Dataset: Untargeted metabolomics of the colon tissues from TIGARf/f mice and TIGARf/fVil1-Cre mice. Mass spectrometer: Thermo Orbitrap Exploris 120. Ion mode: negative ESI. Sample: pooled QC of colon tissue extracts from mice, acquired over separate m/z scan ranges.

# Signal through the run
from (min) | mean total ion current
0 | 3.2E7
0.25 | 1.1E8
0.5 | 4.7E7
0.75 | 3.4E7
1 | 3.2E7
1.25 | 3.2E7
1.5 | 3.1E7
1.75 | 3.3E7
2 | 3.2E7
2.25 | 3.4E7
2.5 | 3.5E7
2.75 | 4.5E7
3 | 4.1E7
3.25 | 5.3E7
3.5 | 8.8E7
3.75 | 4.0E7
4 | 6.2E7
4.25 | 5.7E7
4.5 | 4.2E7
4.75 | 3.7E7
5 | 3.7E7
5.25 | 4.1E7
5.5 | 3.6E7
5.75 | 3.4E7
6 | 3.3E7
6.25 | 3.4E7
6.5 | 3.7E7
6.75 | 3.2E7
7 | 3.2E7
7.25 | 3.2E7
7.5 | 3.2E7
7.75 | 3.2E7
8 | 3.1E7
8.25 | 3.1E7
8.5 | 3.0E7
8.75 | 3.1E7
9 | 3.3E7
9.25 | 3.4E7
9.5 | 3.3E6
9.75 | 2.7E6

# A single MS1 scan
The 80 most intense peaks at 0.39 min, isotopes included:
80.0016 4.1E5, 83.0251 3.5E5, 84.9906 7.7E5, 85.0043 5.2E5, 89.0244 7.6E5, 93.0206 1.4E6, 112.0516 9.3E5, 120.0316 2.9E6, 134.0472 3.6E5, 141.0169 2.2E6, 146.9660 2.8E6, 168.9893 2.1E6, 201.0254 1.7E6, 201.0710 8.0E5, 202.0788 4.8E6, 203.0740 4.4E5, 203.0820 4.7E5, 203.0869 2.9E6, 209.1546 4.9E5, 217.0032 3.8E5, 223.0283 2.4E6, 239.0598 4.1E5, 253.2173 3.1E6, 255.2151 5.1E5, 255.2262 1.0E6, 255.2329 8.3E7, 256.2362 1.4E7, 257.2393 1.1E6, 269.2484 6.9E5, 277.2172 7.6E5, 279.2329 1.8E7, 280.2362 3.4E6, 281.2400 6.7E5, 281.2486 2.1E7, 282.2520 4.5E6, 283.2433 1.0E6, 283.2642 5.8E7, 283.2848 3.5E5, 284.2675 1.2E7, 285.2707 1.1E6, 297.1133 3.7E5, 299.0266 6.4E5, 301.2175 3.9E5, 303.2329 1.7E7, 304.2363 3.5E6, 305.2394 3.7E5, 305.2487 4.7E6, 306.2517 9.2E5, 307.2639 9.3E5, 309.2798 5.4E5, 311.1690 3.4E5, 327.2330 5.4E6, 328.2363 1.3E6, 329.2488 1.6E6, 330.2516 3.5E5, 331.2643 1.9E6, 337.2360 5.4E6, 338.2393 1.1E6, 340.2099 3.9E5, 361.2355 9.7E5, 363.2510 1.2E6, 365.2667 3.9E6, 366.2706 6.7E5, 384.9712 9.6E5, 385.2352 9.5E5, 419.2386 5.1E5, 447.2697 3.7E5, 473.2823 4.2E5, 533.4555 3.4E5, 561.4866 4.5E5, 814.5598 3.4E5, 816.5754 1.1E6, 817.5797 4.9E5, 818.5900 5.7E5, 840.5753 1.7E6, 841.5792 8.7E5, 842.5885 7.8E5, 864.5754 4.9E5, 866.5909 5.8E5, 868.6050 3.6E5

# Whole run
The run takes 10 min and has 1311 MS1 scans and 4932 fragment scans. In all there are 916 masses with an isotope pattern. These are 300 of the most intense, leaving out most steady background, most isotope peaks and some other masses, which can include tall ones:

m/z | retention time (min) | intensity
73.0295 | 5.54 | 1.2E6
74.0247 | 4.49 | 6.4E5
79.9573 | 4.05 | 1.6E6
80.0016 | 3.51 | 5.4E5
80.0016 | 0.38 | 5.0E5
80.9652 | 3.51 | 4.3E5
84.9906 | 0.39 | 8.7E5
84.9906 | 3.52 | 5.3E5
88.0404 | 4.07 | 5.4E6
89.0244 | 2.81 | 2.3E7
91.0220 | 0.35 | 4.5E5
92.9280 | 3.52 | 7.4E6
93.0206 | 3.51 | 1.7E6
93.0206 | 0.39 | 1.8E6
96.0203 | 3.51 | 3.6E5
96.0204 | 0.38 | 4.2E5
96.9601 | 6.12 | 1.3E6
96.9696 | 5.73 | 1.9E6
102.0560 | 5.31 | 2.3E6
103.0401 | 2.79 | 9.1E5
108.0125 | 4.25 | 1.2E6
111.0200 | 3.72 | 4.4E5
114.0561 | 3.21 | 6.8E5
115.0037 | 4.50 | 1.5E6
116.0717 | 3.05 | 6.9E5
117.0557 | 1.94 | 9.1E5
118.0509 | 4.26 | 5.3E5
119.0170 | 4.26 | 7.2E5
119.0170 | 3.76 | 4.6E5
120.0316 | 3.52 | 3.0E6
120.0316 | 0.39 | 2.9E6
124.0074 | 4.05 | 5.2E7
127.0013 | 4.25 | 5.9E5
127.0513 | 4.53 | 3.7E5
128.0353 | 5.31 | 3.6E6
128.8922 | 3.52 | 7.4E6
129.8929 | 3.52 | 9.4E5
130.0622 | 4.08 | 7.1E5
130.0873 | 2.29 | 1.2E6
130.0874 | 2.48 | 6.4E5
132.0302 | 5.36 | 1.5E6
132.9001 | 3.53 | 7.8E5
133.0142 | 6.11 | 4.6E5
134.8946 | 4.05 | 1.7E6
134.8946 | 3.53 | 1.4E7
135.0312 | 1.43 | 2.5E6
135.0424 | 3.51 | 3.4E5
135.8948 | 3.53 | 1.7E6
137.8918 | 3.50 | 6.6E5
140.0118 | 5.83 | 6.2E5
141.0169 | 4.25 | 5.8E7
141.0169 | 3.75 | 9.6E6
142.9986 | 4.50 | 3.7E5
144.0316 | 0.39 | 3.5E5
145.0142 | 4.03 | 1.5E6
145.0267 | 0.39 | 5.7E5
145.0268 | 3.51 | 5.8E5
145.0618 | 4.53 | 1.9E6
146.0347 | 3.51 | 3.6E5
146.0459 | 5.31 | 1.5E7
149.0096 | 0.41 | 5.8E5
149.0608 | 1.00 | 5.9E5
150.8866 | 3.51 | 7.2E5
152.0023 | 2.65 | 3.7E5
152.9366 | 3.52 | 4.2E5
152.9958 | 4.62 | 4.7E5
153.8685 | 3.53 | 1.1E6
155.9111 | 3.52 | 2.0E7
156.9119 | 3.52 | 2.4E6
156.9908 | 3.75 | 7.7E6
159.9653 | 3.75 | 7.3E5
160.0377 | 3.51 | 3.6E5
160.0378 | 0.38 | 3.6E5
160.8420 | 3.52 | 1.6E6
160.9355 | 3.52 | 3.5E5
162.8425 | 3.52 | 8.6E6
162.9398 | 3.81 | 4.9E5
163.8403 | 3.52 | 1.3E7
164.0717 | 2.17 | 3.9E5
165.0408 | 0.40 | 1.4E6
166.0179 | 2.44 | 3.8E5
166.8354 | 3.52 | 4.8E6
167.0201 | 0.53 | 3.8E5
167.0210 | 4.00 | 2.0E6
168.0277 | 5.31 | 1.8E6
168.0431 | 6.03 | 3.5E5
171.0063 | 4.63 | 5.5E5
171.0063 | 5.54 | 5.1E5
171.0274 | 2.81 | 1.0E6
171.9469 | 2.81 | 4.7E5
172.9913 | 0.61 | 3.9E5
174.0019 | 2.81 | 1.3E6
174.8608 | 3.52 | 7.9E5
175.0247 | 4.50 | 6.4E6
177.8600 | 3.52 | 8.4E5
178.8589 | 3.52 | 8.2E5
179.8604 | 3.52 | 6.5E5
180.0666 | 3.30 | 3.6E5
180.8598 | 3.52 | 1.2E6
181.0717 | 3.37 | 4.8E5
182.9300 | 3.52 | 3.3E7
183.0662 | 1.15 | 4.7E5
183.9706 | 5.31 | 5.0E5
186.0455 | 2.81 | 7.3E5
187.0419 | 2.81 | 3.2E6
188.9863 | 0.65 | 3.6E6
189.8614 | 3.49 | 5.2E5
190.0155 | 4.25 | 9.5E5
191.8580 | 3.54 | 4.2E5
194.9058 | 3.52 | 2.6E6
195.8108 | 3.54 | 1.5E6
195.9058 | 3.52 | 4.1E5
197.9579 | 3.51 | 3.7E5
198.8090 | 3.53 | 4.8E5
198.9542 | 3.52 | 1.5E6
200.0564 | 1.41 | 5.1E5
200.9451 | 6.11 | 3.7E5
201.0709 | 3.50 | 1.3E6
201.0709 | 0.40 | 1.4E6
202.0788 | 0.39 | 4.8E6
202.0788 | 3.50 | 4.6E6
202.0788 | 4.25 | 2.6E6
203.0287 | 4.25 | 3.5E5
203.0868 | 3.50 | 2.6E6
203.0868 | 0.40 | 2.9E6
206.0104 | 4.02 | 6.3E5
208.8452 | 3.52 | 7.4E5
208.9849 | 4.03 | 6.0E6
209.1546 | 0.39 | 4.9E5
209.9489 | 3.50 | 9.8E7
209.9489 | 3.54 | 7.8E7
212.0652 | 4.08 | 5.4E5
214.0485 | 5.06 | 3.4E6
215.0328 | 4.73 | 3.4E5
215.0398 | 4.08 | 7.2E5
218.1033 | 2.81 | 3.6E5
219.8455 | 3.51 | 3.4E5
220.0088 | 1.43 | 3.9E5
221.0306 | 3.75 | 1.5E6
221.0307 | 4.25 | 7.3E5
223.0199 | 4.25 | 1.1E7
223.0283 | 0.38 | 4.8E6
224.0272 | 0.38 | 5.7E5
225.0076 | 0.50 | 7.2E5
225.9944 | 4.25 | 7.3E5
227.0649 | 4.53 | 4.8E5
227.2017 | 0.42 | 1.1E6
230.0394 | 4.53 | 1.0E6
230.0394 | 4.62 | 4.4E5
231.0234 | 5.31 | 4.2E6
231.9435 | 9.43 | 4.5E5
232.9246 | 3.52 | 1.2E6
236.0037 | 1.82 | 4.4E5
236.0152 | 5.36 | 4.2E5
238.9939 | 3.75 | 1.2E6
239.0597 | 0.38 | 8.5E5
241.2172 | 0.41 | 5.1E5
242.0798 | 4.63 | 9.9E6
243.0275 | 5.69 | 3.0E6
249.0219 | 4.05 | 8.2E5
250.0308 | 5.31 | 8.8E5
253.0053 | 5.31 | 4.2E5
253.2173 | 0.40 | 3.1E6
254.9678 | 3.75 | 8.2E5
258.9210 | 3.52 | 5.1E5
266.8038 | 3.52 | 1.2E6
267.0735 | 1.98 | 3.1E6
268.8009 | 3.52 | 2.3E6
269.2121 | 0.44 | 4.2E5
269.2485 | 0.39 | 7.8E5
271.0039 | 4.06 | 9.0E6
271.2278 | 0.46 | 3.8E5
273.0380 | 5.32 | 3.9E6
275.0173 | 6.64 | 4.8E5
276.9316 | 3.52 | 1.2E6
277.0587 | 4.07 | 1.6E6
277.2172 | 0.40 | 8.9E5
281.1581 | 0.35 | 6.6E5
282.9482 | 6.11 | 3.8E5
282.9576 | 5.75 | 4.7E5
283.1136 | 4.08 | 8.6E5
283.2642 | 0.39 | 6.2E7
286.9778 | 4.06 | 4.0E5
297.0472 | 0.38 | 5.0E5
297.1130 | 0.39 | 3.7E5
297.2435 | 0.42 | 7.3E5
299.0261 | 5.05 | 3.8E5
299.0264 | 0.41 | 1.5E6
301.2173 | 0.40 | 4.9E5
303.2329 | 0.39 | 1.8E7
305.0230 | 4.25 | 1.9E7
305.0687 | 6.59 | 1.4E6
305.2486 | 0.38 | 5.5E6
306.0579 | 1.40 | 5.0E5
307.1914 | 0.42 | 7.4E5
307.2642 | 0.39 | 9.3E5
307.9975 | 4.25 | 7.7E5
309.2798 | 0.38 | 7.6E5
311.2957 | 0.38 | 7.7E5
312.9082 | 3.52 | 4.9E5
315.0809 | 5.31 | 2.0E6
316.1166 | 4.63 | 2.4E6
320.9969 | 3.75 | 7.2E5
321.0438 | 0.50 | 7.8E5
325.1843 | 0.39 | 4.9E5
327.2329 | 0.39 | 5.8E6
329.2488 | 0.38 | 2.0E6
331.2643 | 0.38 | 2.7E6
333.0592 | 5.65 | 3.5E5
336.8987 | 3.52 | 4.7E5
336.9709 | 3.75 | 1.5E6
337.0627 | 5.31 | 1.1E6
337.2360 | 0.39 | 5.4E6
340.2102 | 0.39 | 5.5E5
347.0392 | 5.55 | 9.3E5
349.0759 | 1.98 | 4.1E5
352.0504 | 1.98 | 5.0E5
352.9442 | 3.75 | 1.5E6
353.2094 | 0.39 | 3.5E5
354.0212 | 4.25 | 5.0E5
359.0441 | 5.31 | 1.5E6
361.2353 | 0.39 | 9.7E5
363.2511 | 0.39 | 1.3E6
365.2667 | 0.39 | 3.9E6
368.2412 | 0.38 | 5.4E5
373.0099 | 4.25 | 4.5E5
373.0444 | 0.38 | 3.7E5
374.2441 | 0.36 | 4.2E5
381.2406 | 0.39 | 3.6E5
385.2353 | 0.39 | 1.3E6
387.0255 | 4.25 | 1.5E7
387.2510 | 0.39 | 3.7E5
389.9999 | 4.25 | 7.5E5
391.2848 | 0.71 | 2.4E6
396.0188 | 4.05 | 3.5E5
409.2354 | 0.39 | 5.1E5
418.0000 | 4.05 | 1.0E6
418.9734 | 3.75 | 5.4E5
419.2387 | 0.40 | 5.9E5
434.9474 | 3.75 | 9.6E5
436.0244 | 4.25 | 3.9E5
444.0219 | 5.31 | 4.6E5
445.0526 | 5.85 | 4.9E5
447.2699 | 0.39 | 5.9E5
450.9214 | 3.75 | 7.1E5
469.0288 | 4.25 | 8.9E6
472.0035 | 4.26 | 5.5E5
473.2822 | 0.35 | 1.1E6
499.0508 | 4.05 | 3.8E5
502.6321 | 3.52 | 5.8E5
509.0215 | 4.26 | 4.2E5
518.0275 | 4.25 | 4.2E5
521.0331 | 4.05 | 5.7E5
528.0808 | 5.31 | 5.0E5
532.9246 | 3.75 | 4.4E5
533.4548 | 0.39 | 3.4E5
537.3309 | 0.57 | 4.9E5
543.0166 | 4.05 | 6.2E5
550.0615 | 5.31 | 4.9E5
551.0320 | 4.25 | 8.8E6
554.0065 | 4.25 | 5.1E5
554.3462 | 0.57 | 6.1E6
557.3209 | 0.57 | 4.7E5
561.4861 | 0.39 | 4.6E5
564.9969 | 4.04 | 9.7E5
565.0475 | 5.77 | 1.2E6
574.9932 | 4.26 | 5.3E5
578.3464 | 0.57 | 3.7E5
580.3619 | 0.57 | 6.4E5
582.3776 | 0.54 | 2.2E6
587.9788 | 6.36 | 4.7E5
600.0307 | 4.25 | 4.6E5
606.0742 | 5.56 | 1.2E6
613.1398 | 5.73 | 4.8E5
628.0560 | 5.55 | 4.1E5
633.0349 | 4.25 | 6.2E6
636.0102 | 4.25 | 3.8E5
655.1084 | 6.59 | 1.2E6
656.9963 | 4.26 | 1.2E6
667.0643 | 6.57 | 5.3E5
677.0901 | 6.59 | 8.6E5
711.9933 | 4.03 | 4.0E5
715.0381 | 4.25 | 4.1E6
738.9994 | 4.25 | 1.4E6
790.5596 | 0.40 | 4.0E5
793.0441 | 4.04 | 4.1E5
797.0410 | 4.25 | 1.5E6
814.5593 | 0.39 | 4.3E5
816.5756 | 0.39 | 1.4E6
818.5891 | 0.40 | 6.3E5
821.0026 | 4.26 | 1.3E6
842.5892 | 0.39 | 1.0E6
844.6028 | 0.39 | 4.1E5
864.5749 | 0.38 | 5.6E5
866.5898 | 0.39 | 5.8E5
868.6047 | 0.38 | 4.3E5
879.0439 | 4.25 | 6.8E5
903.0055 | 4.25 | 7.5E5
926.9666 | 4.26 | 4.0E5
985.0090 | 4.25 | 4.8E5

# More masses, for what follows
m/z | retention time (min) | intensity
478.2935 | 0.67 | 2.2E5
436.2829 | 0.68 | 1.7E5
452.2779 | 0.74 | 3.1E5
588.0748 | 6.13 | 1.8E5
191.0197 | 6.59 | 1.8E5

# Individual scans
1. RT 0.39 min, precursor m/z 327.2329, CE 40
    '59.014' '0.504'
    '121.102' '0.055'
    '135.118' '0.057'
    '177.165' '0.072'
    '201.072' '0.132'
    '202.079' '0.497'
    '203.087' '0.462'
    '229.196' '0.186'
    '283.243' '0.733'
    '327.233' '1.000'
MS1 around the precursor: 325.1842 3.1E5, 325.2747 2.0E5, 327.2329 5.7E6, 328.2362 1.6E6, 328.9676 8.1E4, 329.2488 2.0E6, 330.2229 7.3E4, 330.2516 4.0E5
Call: Tentatively the lipid FA 22:6 (C22H32O2, [M-H]-).
Annotated peaks: m/z 327.233 C22H31O2- (precursor); m/z 283.243 C21H31- (CO2 lost); m/z 229.196 C17H25- (C5H6O2 lost); m/z 177.165 C13H21-; m/z 135.118 C10H15-; m/z 121.102 C9H13-; m/z 59.014 C2H3O2-

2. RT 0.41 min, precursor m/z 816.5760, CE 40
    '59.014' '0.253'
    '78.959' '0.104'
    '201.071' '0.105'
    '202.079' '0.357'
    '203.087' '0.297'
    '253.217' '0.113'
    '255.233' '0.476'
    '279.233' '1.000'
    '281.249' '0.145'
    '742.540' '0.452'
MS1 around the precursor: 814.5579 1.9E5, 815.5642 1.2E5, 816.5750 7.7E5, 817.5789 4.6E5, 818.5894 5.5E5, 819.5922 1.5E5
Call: PC 16:0_18:2, C42H80NO8P, [M+CH3COO]-; phosphatidylcholine by its class-specific fragments. Double-bond positions are not determined.
Annotated peaks: m/z 742.540 C41H77NO8P- (C3H6O2 lost); m/z 281.249 C18H33O2-; m/z 279.233 C18H31O2-; m/z 255.233 C16H31O2-; m/z 253.217 C16H29O2-; m/z 78.959 O3P-; m/z 59.014 C2H3O2-

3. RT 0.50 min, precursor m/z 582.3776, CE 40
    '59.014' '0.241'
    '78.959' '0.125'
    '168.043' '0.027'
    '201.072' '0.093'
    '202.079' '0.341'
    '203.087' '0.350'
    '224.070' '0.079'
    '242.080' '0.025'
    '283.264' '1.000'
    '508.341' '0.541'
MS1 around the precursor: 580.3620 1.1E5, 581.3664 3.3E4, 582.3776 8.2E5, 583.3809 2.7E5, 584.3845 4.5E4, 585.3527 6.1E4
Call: Level 3: C26H54NO7P | [M+CH3COO]- | LPC 18:0 or isomer. The spectrum gives chain length, not branching or attachment site.
Annotated peaks: m/z 508.341 C25H51NO7P- (C3H6O2 lost); m/z 283.264 C18H35O2-; m/z 242.080 C7H17NO6P-; m/z 224.070 C7H15NO5P-; m/z 168.043 C4H11NO4P-; m/z 78.959 O3P-

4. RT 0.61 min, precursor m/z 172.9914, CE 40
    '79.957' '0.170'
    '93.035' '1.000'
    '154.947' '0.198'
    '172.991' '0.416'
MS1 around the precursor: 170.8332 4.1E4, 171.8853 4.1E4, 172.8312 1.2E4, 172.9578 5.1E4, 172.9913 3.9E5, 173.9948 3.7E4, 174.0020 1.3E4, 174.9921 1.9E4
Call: [M-H]- of C6H6O4S: Phenylsulfate, O=S(=O)(O)Oc1ccccc1.
Annotated peaks: m/z 172.991 C6H5O4S- (precursor); m/z 93.035 C6H5O- (piece *Oc1ccccc1)
Possible structures for C6H6O4S [M-H]- (probability): Phenylsulfate, O=S(=O)(O)Oc1ccccc1, p=0.91; other, p=0.09

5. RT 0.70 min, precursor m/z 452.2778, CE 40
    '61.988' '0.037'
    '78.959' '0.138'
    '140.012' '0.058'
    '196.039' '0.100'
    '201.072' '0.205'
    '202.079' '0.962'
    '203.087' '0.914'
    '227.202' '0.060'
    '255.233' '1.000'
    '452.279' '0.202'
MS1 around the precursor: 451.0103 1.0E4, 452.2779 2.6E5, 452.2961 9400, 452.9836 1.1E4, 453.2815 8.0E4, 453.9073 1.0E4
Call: lysophosphatidylethanolamine; LPE 16:0; C21H44NO7P; [M-H]-.
Annotated peaks: m/z 452.279 C21H43NO7P- (precursor); m/z 255.233 C16H31O2-; m/z 227.202 C14H27O2-; m/z 196.039 C5H11NO5P-; m/z 140.012 C2H7NO4P-; m/z 78.959 O3P-

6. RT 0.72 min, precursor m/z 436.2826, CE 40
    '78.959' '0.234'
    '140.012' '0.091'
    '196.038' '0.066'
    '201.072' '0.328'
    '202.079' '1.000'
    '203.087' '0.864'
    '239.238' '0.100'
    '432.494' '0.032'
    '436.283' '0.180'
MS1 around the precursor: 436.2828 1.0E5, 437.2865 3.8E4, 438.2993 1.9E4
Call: Tentatively the lipid LPE O-16:1 (C21H44NO6P, [M-H]-).
Annotated peaks: m/z 436.283 C21H43NO6P- (precursor); m/z 239.238 C16H31O-; m/z 196.038 C5H11NO5P-; m/z 140.012 C2H7NO4P-; m/z 78.959 O3P-

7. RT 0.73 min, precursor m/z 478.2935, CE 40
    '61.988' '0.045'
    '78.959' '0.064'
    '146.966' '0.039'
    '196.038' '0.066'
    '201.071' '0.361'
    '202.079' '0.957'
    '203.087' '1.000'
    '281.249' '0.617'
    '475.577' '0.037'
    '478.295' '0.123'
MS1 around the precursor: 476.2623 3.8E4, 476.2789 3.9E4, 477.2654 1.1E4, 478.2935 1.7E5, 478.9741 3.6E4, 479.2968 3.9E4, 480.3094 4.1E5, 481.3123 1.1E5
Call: LPE 18:1, C23H46NO7P, [M-H]-; lysophosphatidylethanolamine by its class-specific fragments.
Annotated peaks: m/z 478.295 C23H45NO7P- (precursor); m/z 281.249 C18H33O2-; m/z 196.038 C5H11NO5P-; m/z 78.959 O3P-

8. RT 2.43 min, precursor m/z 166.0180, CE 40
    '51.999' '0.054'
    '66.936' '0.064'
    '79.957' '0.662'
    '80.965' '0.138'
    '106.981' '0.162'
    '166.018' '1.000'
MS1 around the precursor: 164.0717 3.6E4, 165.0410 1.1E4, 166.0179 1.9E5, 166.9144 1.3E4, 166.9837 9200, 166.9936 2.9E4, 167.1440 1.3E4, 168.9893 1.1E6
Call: [M-H]- of C4H9NO4S, probably N-Acetyltaurine, CC(=O)NCCS(=O)(=O)O. Likely class: Organic sulfonic acids and derivatives.
Annotated peaks: m/z 166.018 C4H8NO4S- (precursor); m/z 106.981 C2H3O3S- (C2H5NO lost); m/z 80.965 HO3S- (C4H7NO lost)
Possible structures for C4H9NO4S [M-H]- (probability): N-Acetyltaurine, CC(=O)NCCS(=O)(=O)O, p=0.78; 2-(2-oxoethylamino)ethanesulfonic acid, O=CCNCCS(=O)(=O)O, p=0.03; other, p=0.19

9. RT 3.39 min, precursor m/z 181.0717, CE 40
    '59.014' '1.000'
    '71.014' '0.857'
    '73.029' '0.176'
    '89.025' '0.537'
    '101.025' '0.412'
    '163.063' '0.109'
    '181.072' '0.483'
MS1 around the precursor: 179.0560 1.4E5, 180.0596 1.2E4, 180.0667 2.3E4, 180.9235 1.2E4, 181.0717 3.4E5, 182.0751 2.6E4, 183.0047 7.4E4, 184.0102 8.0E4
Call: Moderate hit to Mannitol, OCC(O)C(O)C(O)C(O)CO; C6H14O6 as [M-H]-. The formula is firmer than the structure. Class: Organic oxygen compounds > Organooxygen compounds.
Annotated peaks: m/z 181.072 C6H13O6- (precursor); m/z 101.025 C4H5O3-; m/z 89.025 C3H5O3- (C3H8O3 lost); m/z 73.029 C3H5O2-; m/z 71.014 C3H3O2-; m/z 59.014 C2H3O2-

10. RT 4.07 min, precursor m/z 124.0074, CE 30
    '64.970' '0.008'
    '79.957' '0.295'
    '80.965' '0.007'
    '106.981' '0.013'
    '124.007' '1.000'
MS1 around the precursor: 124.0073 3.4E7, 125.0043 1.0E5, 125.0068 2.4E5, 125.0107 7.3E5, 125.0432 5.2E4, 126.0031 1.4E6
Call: [M-H]- of C2H7NO3S: Taurine, NCCS(=O)(=O)O. Likely class: Organic sulfonic acids and derivatives.
Annotated peaks: m/z 124.007 C2H6NO3S- (precursor); m/z 106.981 C2H3O3S- (NH3 lost)
Possible structures for C2H7NO3S [M-H]- (probability): Taurine, NCCS(=O)(=O)O, p=0.97; other, p=0.03

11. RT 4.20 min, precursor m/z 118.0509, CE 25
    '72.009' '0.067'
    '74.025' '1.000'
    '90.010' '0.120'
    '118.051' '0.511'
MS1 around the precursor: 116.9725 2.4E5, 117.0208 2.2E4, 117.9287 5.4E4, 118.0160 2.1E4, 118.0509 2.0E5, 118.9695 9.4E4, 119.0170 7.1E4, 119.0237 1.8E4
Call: [M-H]- of C4H9NO3, probably threonine, CC(O)C(N)C(=O)O. Likely class: Carboxylic acids and derivatives.
Annotated peaks: m/z 118.051 C4H8NO3- (precursor); m/z 74.025 C2H4NO2- glycinate; m/z 72.009 C2H2NO2- (C2H6O lost)
Possible structures for C4H9NO3 [M-H]- (probability): threonine, CC(O)C(N)C(=O)O, p=0.80; 1-amino-1,3-dihydroxybutan-2-one, CC(O)C(=O)C(N)O, p=0.04; other, p=0.16

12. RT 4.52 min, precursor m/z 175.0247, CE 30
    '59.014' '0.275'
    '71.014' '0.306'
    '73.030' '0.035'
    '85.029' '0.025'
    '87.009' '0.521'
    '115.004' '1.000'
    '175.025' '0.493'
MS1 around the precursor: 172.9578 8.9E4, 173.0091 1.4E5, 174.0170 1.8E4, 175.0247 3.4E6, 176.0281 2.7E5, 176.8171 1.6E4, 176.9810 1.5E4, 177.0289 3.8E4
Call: Putatively Ascorbic acid (C6H8O6, [M-H]-): C1(O)=C(O)C(=O)OC1C(O)CO Ambiguous: OCC(O)c1oc(O)c(O)c1O fits too.
Annotated peaks: m/z 175.025 C6H7O6- (precursor); m/z 115.004 C4H3O4- (C2H4O2 lost); m/z 87.009 C3H3O3- (C3H4O3 lost); m/z 85.029 C4H5O2- (C2H2O4 lost); m/z 73.030 C3H5O2-; m/z 71.014 C3H3O2-; m/z 59.014 C2H3O2-

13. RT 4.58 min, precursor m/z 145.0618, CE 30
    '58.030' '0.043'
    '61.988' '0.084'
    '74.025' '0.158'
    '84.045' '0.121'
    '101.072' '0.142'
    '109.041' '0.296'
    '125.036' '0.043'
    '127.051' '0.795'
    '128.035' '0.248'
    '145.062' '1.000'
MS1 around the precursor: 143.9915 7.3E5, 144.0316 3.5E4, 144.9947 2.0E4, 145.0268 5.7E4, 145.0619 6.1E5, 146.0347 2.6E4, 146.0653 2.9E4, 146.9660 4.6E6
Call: Level 2: Glutamine | C5H10N2O3 | [M-H]- | NC(=O)CCC(N)C(=O)O Could also be Ala-gly (CC(N)C(=O)NCC(=O)O). Compound class: Organic acids and derivatives > Carboxylic acids and derivatives.
Annotated peaks: m/z 145.062 C5H9N2O3- (precursor); m/z 128.035 C5H6NO3- (NH3 lost); m/z 127.051 C5H7N2O2- (H2O lost); m/z 109.041 C5H5N2O- (2 H2O lost); m/z 101.072 C4H9N2O- (CO2 lost); m/z 84.045 C4H6NO- (CH3NO2 lost); m/z 74.025 C2H4NO2- (C3H5NO lost)

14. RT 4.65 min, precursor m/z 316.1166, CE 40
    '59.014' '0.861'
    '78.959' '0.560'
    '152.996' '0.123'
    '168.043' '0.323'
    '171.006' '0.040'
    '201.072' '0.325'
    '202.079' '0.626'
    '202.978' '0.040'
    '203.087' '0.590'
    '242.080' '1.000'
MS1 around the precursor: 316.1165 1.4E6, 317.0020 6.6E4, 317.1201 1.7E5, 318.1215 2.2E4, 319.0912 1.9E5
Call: [M+CH3COO]- of C8H20NO6P: Glycero-3-phosphocholine, C[N+](C)(C)CCOP(=O)([O-])OCC(O)CO. Likely class: Glycerophospholipids.
Annotated peaks: m/z 242.080 C7H17NO6P- (piece *[N+](C)(C)CCOP(=O)([O-])OCC(O)CO); m/z 168.043 C4H11NO4P-; m/z 152.996 C3H6O5P- glycerophosphate minus water; m/z 78.959 O3P- metaphosphate; m/z 59.014 C2H3O2-
Possible structures for C8H20NO6P [M+CH3COO]- (probability): Glycero-3-phosphocholine, C[N+](C)(C)CCOP(=O)([O-])OCC(O)CO, p=0.94; other, p=0.06

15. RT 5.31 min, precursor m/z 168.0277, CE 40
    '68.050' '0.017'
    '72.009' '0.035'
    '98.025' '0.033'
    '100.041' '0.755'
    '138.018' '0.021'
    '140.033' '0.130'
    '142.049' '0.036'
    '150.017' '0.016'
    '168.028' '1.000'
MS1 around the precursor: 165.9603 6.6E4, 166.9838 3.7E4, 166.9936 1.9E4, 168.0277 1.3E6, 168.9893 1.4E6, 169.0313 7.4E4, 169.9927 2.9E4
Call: [M+Na-2H]- of C5H9NO4, probably glutamic acid, NC(CCC(=O)O)C(=O)O. Likely class: Carboxylic acids and derivatives. Another ion of the same compound would help confirm this.
Annotated peaks: m/z 168.028 C5H7NNaO4- (precursor); m/z 140.033 C4H7NNaO3- (CO lost); m/z 100.041 C4H6NO2- (CHNaO2 lost); m/z 98.025 C4H4NO2- (CH3NaO2 lost); m/z 72.009 C2H2NO2- (C3H5NaO2 lost)

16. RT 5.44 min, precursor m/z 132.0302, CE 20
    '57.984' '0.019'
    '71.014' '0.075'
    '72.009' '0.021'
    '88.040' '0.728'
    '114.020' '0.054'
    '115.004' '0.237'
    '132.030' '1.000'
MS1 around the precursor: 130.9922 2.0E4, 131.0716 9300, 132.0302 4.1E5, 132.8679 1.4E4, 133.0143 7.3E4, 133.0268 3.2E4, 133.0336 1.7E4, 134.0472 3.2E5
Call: [M-H]- of C4H7NO4: Aspartic acid, NC(CC(=O)O)C(=O)O. Likely class: Carboxylic acids and derivatives.
Annotated peaks: m/z 132.030 C4H6NO4- (precursor); m/z 115.004 C4H3O4- (NH3 lost); m/z 114.020 C4H4NO3- (H2O lost); m/z 88.040 C3H6NO2- (CO2 lost); m/z 71.014 C3H3O2- (CH3NO2 lost)
Possible structures for C4H7NO4 [M-H]- (probability): Aspartic acid, NC(CC(=O)O)C(=O)O, p=0.97; other, p=0.03

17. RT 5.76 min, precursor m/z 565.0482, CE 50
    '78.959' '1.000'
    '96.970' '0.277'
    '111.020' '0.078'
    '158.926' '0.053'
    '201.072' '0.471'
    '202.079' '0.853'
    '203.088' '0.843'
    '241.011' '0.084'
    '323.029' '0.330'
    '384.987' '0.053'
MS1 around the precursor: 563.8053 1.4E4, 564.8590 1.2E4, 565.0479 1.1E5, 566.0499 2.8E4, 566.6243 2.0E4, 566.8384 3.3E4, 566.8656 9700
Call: Likely Uridine diphosphate glucose, O=c1nc(O)ccn1C1OC(COP(=O)(O)OP(=O)(O)OC2OC(CO)C(O)C(O)C2O)C(O)C1O or a close isomer (C15H24N2O17P2, [M-H]-). Likely class: Pyrimidine nucleotides.
Annotated peaks: m/z 323.029 C9H12N2O9P-; m/z 111.020 C4H3N2O2-; m/z 96.970 H2O4P-; m/z 78.959 O3P-

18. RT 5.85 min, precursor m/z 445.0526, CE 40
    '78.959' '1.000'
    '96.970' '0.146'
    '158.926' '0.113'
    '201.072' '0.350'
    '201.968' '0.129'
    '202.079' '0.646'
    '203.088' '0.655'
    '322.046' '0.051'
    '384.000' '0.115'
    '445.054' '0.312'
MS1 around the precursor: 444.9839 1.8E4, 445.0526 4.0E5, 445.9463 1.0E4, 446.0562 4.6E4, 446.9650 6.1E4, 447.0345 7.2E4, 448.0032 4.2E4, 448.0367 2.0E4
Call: [M-H]- of C11H20N4O11P2; a weak lead is Cdp-ethanolamine, NCCOP(=O)(O)OP(=O)(O)OCC1OC(n2ccc(N)nc2=O)C(O)C1O or something close to it. Likely class: Pyrimidine nucleotides.
Annotated peaks: m/z 445.054 C11H19N4O11P2- (precursor); m/z 384.000 C9H12N3O10P2- (C2H7NO lost); m/z 201.968 C2H6NO6P2-; m/z 96.970 H2O4P-; m/z 78.959 O3P-
Possible structures for C11H20N4O11P2 [M-H]- (probability): Cdp-ethanolamine, NCCOP(=O)(O)OP(=O)(O)OCC1OC(n2ccc(N)nc2=O)C(O)C1O, p=0.33; other, p=0.67

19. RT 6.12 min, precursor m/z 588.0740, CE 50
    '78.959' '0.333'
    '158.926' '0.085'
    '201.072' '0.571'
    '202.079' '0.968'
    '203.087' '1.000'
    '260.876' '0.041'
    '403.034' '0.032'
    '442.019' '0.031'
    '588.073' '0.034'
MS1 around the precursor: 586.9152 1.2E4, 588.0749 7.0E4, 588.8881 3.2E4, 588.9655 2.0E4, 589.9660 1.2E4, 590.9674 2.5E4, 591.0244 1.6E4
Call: [M-H]- of C16H25N5O15P2; a weak lead is GDP-L-fucose, CC1OC(OP(=O)(O)OP(=O)(O)OCC2OC(n3cnc4c(=O)[nH]c(N)nc43)C(O)C2O)C(O)C(O)C1O or something close to it. Likely class: Purine nucleotides.
Annotated peaks: m/z 588.073 C16H24N5O15P2- (precursor); m/z 78.959 O3P-

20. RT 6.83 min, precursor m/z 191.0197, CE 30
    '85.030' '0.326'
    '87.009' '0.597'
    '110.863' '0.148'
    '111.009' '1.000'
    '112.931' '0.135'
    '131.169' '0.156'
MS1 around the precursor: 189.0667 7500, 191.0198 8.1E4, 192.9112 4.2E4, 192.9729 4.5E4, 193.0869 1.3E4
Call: [M-H]- of C6H8O7: Citric acid, O=C(O)CC(O)(CC(=O)O)C(=O)O. Likely class: Carboxylic acids and derivatives.
Annotated peaks: m/z 111.009 C5H3O3- (CH4O4 lost); m/z 87.009 C3H3O3-; m/z 85.030 C4H5O2-
Possible structures for C6H8O7 [M-H]- (probability): Citric acid, O=C(O)CC(O)(CC(=O)O)C(=O)O, p=0.92; other, p=0.08

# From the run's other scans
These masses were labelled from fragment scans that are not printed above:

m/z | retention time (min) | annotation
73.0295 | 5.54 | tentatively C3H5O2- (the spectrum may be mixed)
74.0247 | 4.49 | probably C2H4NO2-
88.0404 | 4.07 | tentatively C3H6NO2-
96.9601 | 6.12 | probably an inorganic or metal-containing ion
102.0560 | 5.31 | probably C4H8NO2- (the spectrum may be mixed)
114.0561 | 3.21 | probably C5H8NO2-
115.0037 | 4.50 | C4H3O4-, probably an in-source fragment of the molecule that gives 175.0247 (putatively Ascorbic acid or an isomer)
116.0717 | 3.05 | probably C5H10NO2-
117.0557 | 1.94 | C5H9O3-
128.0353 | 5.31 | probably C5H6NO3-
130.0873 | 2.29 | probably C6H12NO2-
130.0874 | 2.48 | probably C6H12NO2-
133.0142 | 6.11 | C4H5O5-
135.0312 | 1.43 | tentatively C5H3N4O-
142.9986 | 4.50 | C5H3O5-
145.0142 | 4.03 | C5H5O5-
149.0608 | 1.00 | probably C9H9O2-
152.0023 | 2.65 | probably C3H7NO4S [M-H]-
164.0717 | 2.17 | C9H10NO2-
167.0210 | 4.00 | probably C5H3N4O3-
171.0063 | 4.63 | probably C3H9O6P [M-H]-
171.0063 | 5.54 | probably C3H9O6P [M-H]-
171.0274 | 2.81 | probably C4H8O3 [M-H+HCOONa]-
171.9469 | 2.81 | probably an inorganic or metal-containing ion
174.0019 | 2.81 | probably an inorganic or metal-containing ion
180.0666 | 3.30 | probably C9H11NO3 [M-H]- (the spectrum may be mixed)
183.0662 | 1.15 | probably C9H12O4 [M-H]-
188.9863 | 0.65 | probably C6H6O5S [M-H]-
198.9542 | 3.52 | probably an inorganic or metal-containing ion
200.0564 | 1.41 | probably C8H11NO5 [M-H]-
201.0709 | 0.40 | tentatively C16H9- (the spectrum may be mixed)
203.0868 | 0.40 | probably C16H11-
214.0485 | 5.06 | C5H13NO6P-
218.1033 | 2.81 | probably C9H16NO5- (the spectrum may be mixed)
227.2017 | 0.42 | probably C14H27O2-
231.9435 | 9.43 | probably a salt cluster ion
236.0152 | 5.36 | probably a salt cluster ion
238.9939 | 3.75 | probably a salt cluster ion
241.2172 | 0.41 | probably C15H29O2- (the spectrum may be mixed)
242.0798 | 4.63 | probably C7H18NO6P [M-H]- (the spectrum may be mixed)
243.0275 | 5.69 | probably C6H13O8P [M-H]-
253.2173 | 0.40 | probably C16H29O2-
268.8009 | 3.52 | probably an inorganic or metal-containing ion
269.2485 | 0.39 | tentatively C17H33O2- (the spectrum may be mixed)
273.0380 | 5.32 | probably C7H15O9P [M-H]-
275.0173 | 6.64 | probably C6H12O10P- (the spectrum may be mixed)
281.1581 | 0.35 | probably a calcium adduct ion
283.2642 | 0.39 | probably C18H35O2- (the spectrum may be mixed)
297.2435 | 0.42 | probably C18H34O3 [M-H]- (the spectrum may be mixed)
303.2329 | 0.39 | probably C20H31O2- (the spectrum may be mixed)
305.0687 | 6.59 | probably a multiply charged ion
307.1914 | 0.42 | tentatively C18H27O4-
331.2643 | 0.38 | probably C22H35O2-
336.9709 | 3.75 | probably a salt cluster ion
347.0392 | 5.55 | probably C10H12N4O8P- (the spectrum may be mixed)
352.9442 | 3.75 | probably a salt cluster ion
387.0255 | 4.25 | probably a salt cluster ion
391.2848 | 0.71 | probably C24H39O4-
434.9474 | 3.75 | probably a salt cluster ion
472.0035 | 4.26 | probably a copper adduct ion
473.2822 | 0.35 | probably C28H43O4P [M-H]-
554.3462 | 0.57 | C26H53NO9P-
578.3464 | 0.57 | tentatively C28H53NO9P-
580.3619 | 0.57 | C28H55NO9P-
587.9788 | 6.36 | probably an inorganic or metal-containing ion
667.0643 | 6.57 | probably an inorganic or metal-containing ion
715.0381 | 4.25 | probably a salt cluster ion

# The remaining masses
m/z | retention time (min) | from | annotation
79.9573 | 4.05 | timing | probably an in-source fragment of the molecule that gives 124.0074 (Taurine)
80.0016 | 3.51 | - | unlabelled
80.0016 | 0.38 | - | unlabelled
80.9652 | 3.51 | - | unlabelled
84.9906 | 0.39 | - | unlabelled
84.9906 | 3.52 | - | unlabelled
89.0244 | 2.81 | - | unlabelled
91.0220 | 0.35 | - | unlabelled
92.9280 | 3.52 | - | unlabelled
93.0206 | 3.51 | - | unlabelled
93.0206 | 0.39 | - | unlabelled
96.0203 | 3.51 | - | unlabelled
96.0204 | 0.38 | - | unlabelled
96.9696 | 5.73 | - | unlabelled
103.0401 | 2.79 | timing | probably [M-H]- of the molecule that gives 171.0274 (C4H8O3)
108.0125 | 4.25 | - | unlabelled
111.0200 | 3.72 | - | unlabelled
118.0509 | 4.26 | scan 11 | likely threonine, C4H9NO3 [M-H]-
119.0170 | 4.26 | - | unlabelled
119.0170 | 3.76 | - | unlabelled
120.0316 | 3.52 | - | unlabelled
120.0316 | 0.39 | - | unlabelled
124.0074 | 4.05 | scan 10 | Taurine, C2H7NO3S [M-H]-
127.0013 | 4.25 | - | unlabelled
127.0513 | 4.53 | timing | probably [M-H-H2O]- of the molecule that gives 145.0618 (putatively Glutamine or an isomer)
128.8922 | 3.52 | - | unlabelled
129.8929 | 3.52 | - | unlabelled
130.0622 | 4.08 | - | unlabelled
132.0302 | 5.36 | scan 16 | Aspartic acid, C4H7NO4 [M-H]-
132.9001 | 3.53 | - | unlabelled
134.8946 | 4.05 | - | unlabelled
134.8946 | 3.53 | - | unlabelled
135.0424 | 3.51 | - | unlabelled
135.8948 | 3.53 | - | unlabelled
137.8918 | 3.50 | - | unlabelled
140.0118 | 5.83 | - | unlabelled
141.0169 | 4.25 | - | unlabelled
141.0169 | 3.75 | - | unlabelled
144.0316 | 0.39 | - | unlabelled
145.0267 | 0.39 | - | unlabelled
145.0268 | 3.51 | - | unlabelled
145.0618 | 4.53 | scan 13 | putatively Glutamine or an isomer, C5H10N2O3 [M-H]-
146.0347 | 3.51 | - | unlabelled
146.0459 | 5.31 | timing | probably [M-H]- of the molecule that gives 168.0277 (likely glutamic acid)
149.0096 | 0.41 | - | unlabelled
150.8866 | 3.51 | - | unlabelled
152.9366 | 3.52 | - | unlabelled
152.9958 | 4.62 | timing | probably an in-source fragment of the molecule that gives 316.1166 (Glycero-3-phosphocholine)
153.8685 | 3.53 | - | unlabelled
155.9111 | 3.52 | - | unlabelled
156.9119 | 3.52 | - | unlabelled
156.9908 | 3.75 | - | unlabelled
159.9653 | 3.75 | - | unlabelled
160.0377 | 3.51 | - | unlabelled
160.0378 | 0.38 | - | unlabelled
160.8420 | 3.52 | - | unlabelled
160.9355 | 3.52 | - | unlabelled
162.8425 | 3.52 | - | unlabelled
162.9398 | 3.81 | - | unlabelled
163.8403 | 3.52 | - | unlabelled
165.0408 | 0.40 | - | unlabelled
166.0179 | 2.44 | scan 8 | likely N-Acetyltaurine, C4H9NO4S [M-H]-
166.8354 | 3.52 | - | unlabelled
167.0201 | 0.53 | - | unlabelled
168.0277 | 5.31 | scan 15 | likely glutamic acid, C5H9NO4 [M+Na-2H]-
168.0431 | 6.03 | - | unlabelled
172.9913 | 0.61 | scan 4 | Phenylsulfate, C6H6O4S [M-H]-
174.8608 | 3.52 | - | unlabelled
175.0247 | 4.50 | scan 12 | putatively Ascorbic acid or an isomer, C6H8O6 [M-H]-
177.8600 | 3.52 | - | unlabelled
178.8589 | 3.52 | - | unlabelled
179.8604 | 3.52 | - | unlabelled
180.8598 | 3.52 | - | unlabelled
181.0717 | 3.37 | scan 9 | tentatively Mannitol or an isomer, C6H14O6 [M-H]-
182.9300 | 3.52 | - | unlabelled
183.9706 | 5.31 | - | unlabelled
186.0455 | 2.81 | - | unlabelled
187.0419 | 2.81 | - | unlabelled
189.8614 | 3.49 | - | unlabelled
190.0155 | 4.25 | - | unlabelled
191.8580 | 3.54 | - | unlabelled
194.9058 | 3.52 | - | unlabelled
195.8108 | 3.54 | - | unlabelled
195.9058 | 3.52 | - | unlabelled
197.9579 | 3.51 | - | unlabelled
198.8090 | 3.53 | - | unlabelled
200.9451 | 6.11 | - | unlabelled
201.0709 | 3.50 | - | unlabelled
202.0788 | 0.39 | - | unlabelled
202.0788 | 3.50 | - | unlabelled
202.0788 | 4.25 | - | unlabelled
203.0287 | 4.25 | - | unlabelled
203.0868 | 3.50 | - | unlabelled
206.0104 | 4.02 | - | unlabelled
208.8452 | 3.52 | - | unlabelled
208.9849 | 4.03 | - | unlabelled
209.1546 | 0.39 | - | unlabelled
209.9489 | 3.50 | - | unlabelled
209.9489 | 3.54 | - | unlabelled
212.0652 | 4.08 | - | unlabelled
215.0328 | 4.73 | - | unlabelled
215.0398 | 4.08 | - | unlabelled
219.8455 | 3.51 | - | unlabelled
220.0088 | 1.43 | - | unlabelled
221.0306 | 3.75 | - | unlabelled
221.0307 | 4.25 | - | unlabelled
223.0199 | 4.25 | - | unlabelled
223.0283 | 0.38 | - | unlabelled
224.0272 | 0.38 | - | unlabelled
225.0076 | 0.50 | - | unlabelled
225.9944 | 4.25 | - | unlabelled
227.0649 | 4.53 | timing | probably [M-H+CH3COONa]- of the molecule that gives 145.0618 (putatively Glutamine or an isomer)
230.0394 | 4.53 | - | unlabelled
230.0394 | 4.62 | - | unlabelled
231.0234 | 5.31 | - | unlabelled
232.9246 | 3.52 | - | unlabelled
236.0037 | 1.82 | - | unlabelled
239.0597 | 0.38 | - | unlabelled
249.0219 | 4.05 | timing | probably [2M-H]- of the molecule that gives 124.0074 (Taurine)
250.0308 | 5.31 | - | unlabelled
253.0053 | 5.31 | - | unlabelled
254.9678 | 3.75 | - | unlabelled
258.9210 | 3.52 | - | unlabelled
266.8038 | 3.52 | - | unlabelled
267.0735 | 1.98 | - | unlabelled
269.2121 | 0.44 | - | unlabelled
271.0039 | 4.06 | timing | probably [2M+Na-2H]- of the molecule that gives 124.0074 (Taurine)
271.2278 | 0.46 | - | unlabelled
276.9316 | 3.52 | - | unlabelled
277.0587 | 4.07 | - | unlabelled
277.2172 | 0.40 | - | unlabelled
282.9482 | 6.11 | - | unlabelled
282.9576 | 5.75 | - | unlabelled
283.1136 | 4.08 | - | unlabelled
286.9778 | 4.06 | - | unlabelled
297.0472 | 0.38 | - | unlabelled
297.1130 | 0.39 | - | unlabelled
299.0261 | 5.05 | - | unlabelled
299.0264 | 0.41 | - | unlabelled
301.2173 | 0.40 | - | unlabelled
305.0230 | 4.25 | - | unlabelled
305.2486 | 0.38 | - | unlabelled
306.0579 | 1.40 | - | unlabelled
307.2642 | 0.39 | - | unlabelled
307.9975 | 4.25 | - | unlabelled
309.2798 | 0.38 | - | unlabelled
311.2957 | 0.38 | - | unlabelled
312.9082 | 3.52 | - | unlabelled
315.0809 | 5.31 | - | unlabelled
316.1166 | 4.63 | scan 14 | Glycero-3-phosphocholine, C8H20NO6P [M+CH3COO]-
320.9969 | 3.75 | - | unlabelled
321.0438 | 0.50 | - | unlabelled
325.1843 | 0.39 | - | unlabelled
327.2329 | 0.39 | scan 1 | tentatively FA 22:6, C22H32O2 [M-H]-
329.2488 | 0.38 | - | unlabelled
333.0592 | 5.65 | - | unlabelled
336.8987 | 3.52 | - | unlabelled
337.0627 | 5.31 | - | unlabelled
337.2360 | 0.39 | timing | probably [M-H+HCOONa]- of the molecule that gives 269.2485 (tentatively C17H34O2)
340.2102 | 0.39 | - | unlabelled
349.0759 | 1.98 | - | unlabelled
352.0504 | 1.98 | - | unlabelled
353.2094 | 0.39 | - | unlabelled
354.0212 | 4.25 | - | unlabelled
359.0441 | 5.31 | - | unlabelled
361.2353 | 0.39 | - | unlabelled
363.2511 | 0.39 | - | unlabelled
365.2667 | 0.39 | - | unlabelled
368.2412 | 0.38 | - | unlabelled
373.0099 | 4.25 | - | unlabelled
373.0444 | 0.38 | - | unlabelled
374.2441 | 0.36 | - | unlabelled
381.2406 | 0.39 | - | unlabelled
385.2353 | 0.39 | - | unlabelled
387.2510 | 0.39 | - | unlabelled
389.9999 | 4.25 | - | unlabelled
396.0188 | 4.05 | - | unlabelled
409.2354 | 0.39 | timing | probably [M-H+CH3COONa]- of the molecule that gives 327.2329 (tentatively FA 22:6)
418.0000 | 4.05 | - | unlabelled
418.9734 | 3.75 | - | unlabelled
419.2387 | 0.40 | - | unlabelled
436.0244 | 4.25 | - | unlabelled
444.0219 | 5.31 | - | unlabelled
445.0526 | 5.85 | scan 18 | tentatively Cdp-ethanolamine or an isomer, C11H20N4O11P2 [M-H]-
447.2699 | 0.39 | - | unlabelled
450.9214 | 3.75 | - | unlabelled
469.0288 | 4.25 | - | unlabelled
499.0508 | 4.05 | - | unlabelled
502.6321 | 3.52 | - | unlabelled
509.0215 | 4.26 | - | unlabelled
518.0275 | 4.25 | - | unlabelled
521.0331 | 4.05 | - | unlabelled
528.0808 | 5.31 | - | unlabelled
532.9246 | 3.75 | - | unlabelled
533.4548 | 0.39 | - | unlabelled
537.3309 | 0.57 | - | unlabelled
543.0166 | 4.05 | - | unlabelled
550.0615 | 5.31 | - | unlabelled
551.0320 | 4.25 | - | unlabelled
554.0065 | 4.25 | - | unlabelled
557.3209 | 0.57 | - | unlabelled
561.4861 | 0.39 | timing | probably [2M+Na-2H]- of the molecule that gives 269.2485 (tentatively C17H34O2)
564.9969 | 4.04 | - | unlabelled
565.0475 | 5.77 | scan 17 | likely Uridine diphosphate glucose or an isomer, C15H24N2O17P2 [M-H]-
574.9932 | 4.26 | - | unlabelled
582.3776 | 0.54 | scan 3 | tentatively LPC 18:0 or an isomer, C26H54NO7P [M+CH3COO]-
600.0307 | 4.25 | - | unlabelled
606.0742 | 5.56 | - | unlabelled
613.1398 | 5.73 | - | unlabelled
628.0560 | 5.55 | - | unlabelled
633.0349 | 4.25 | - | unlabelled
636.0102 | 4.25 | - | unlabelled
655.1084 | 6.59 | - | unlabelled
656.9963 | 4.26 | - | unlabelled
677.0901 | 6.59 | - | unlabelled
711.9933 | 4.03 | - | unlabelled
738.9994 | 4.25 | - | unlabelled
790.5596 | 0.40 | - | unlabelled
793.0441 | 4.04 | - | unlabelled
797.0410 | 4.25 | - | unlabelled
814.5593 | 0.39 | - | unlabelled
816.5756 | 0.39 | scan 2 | PC 16:0_18:2, C42H80NO8P [M+CH3COO]-
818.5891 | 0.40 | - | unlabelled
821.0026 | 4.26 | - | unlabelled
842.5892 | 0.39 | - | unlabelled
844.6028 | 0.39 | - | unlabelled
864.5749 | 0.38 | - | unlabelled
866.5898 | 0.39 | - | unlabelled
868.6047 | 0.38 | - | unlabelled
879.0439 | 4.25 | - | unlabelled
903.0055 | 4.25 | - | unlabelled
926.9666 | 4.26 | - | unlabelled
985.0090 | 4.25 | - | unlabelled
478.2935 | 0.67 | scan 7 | LPE 18:1, C23H46NO7P [M-H]-
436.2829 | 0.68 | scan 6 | tentatively LPE O-16:1, C21H44NO6P [M-H]-
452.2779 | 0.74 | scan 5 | LPE 16:0, C21H44NO7P [M-H]-
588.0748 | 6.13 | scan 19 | tentatively GDP-L-fucose or an isomer, C16H25N5O15P2 [M-H]-
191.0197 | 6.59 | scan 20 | Citric acid, C6H8O7 [M-H]-

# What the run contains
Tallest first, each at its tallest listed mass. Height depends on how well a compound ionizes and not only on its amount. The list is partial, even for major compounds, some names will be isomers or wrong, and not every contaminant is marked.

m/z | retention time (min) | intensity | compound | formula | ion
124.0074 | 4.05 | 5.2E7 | Taurine | C2H7NO3S | [M-H]-
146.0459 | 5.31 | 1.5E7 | likely glutamic acid | C5H9NO4 | probably [M-H]-
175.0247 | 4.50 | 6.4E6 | putatively Ascorbic acid or an isomer | C6H8O6 | [M-H]-
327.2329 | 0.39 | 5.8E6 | tentatively FA 22:6 | C22H32O2 | [M-H]-
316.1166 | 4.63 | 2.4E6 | Glycero-3-phosphocholine | C8H20NO6P | [M+CH3COO]-
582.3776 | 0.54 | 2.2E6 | tentatively LPC 18:0 or an isomer | C26H54NO7P | [M+CH3COO]-
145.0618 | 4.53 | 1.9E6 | putatively Glutamine or an isomer | C5H10N2O3 | [M-H]-
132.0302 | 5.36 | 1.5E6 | Aspartic acid | C4H7NO4 | [M-H]-
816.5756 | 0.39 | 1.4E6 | PC 16:0_18:2 | C42H80NO8P | [M+CH3COO]-
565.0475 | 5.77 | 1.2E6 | likely Uridine diphosphate glucose or an isomer | C15H24N2O17P2 | [M-H]-
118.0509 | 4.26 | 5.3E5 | likely threonine | C4H9NO3 | [M-H]-
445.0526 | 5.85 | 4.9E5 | tentatively Cdp-ethanolamine or an isomer | C11H20N4O11P2 | [M-H]-
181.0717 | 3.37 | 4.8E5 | tentatively Mannitol or an isomer | C6H14O6 | [M-H]-
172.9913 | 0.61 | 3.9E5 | Phenylsulfate | C6H6O4S | [M-H]-
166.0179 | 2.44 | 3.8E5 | likely N-Acetyltaurine | C4H9NO4S | [M-H]-
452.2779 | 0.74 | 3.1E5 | LPE 16:0 | C21H44NO7P | [M-H]-
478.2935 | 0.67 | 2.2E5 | LPE 18:1 | C23H46NO7P | [M-H]-
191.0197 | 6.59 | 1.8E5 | Citric acid | C6H8O7 | [M-H]-
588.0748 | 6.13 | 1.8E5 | tentatively GDP-L-fucose or an isomer | C16H25N5O15P2 | [M-H]-
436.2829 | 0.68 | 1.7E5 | tentatively LPE O-16:1 | C21H44NO6P | [M-H]-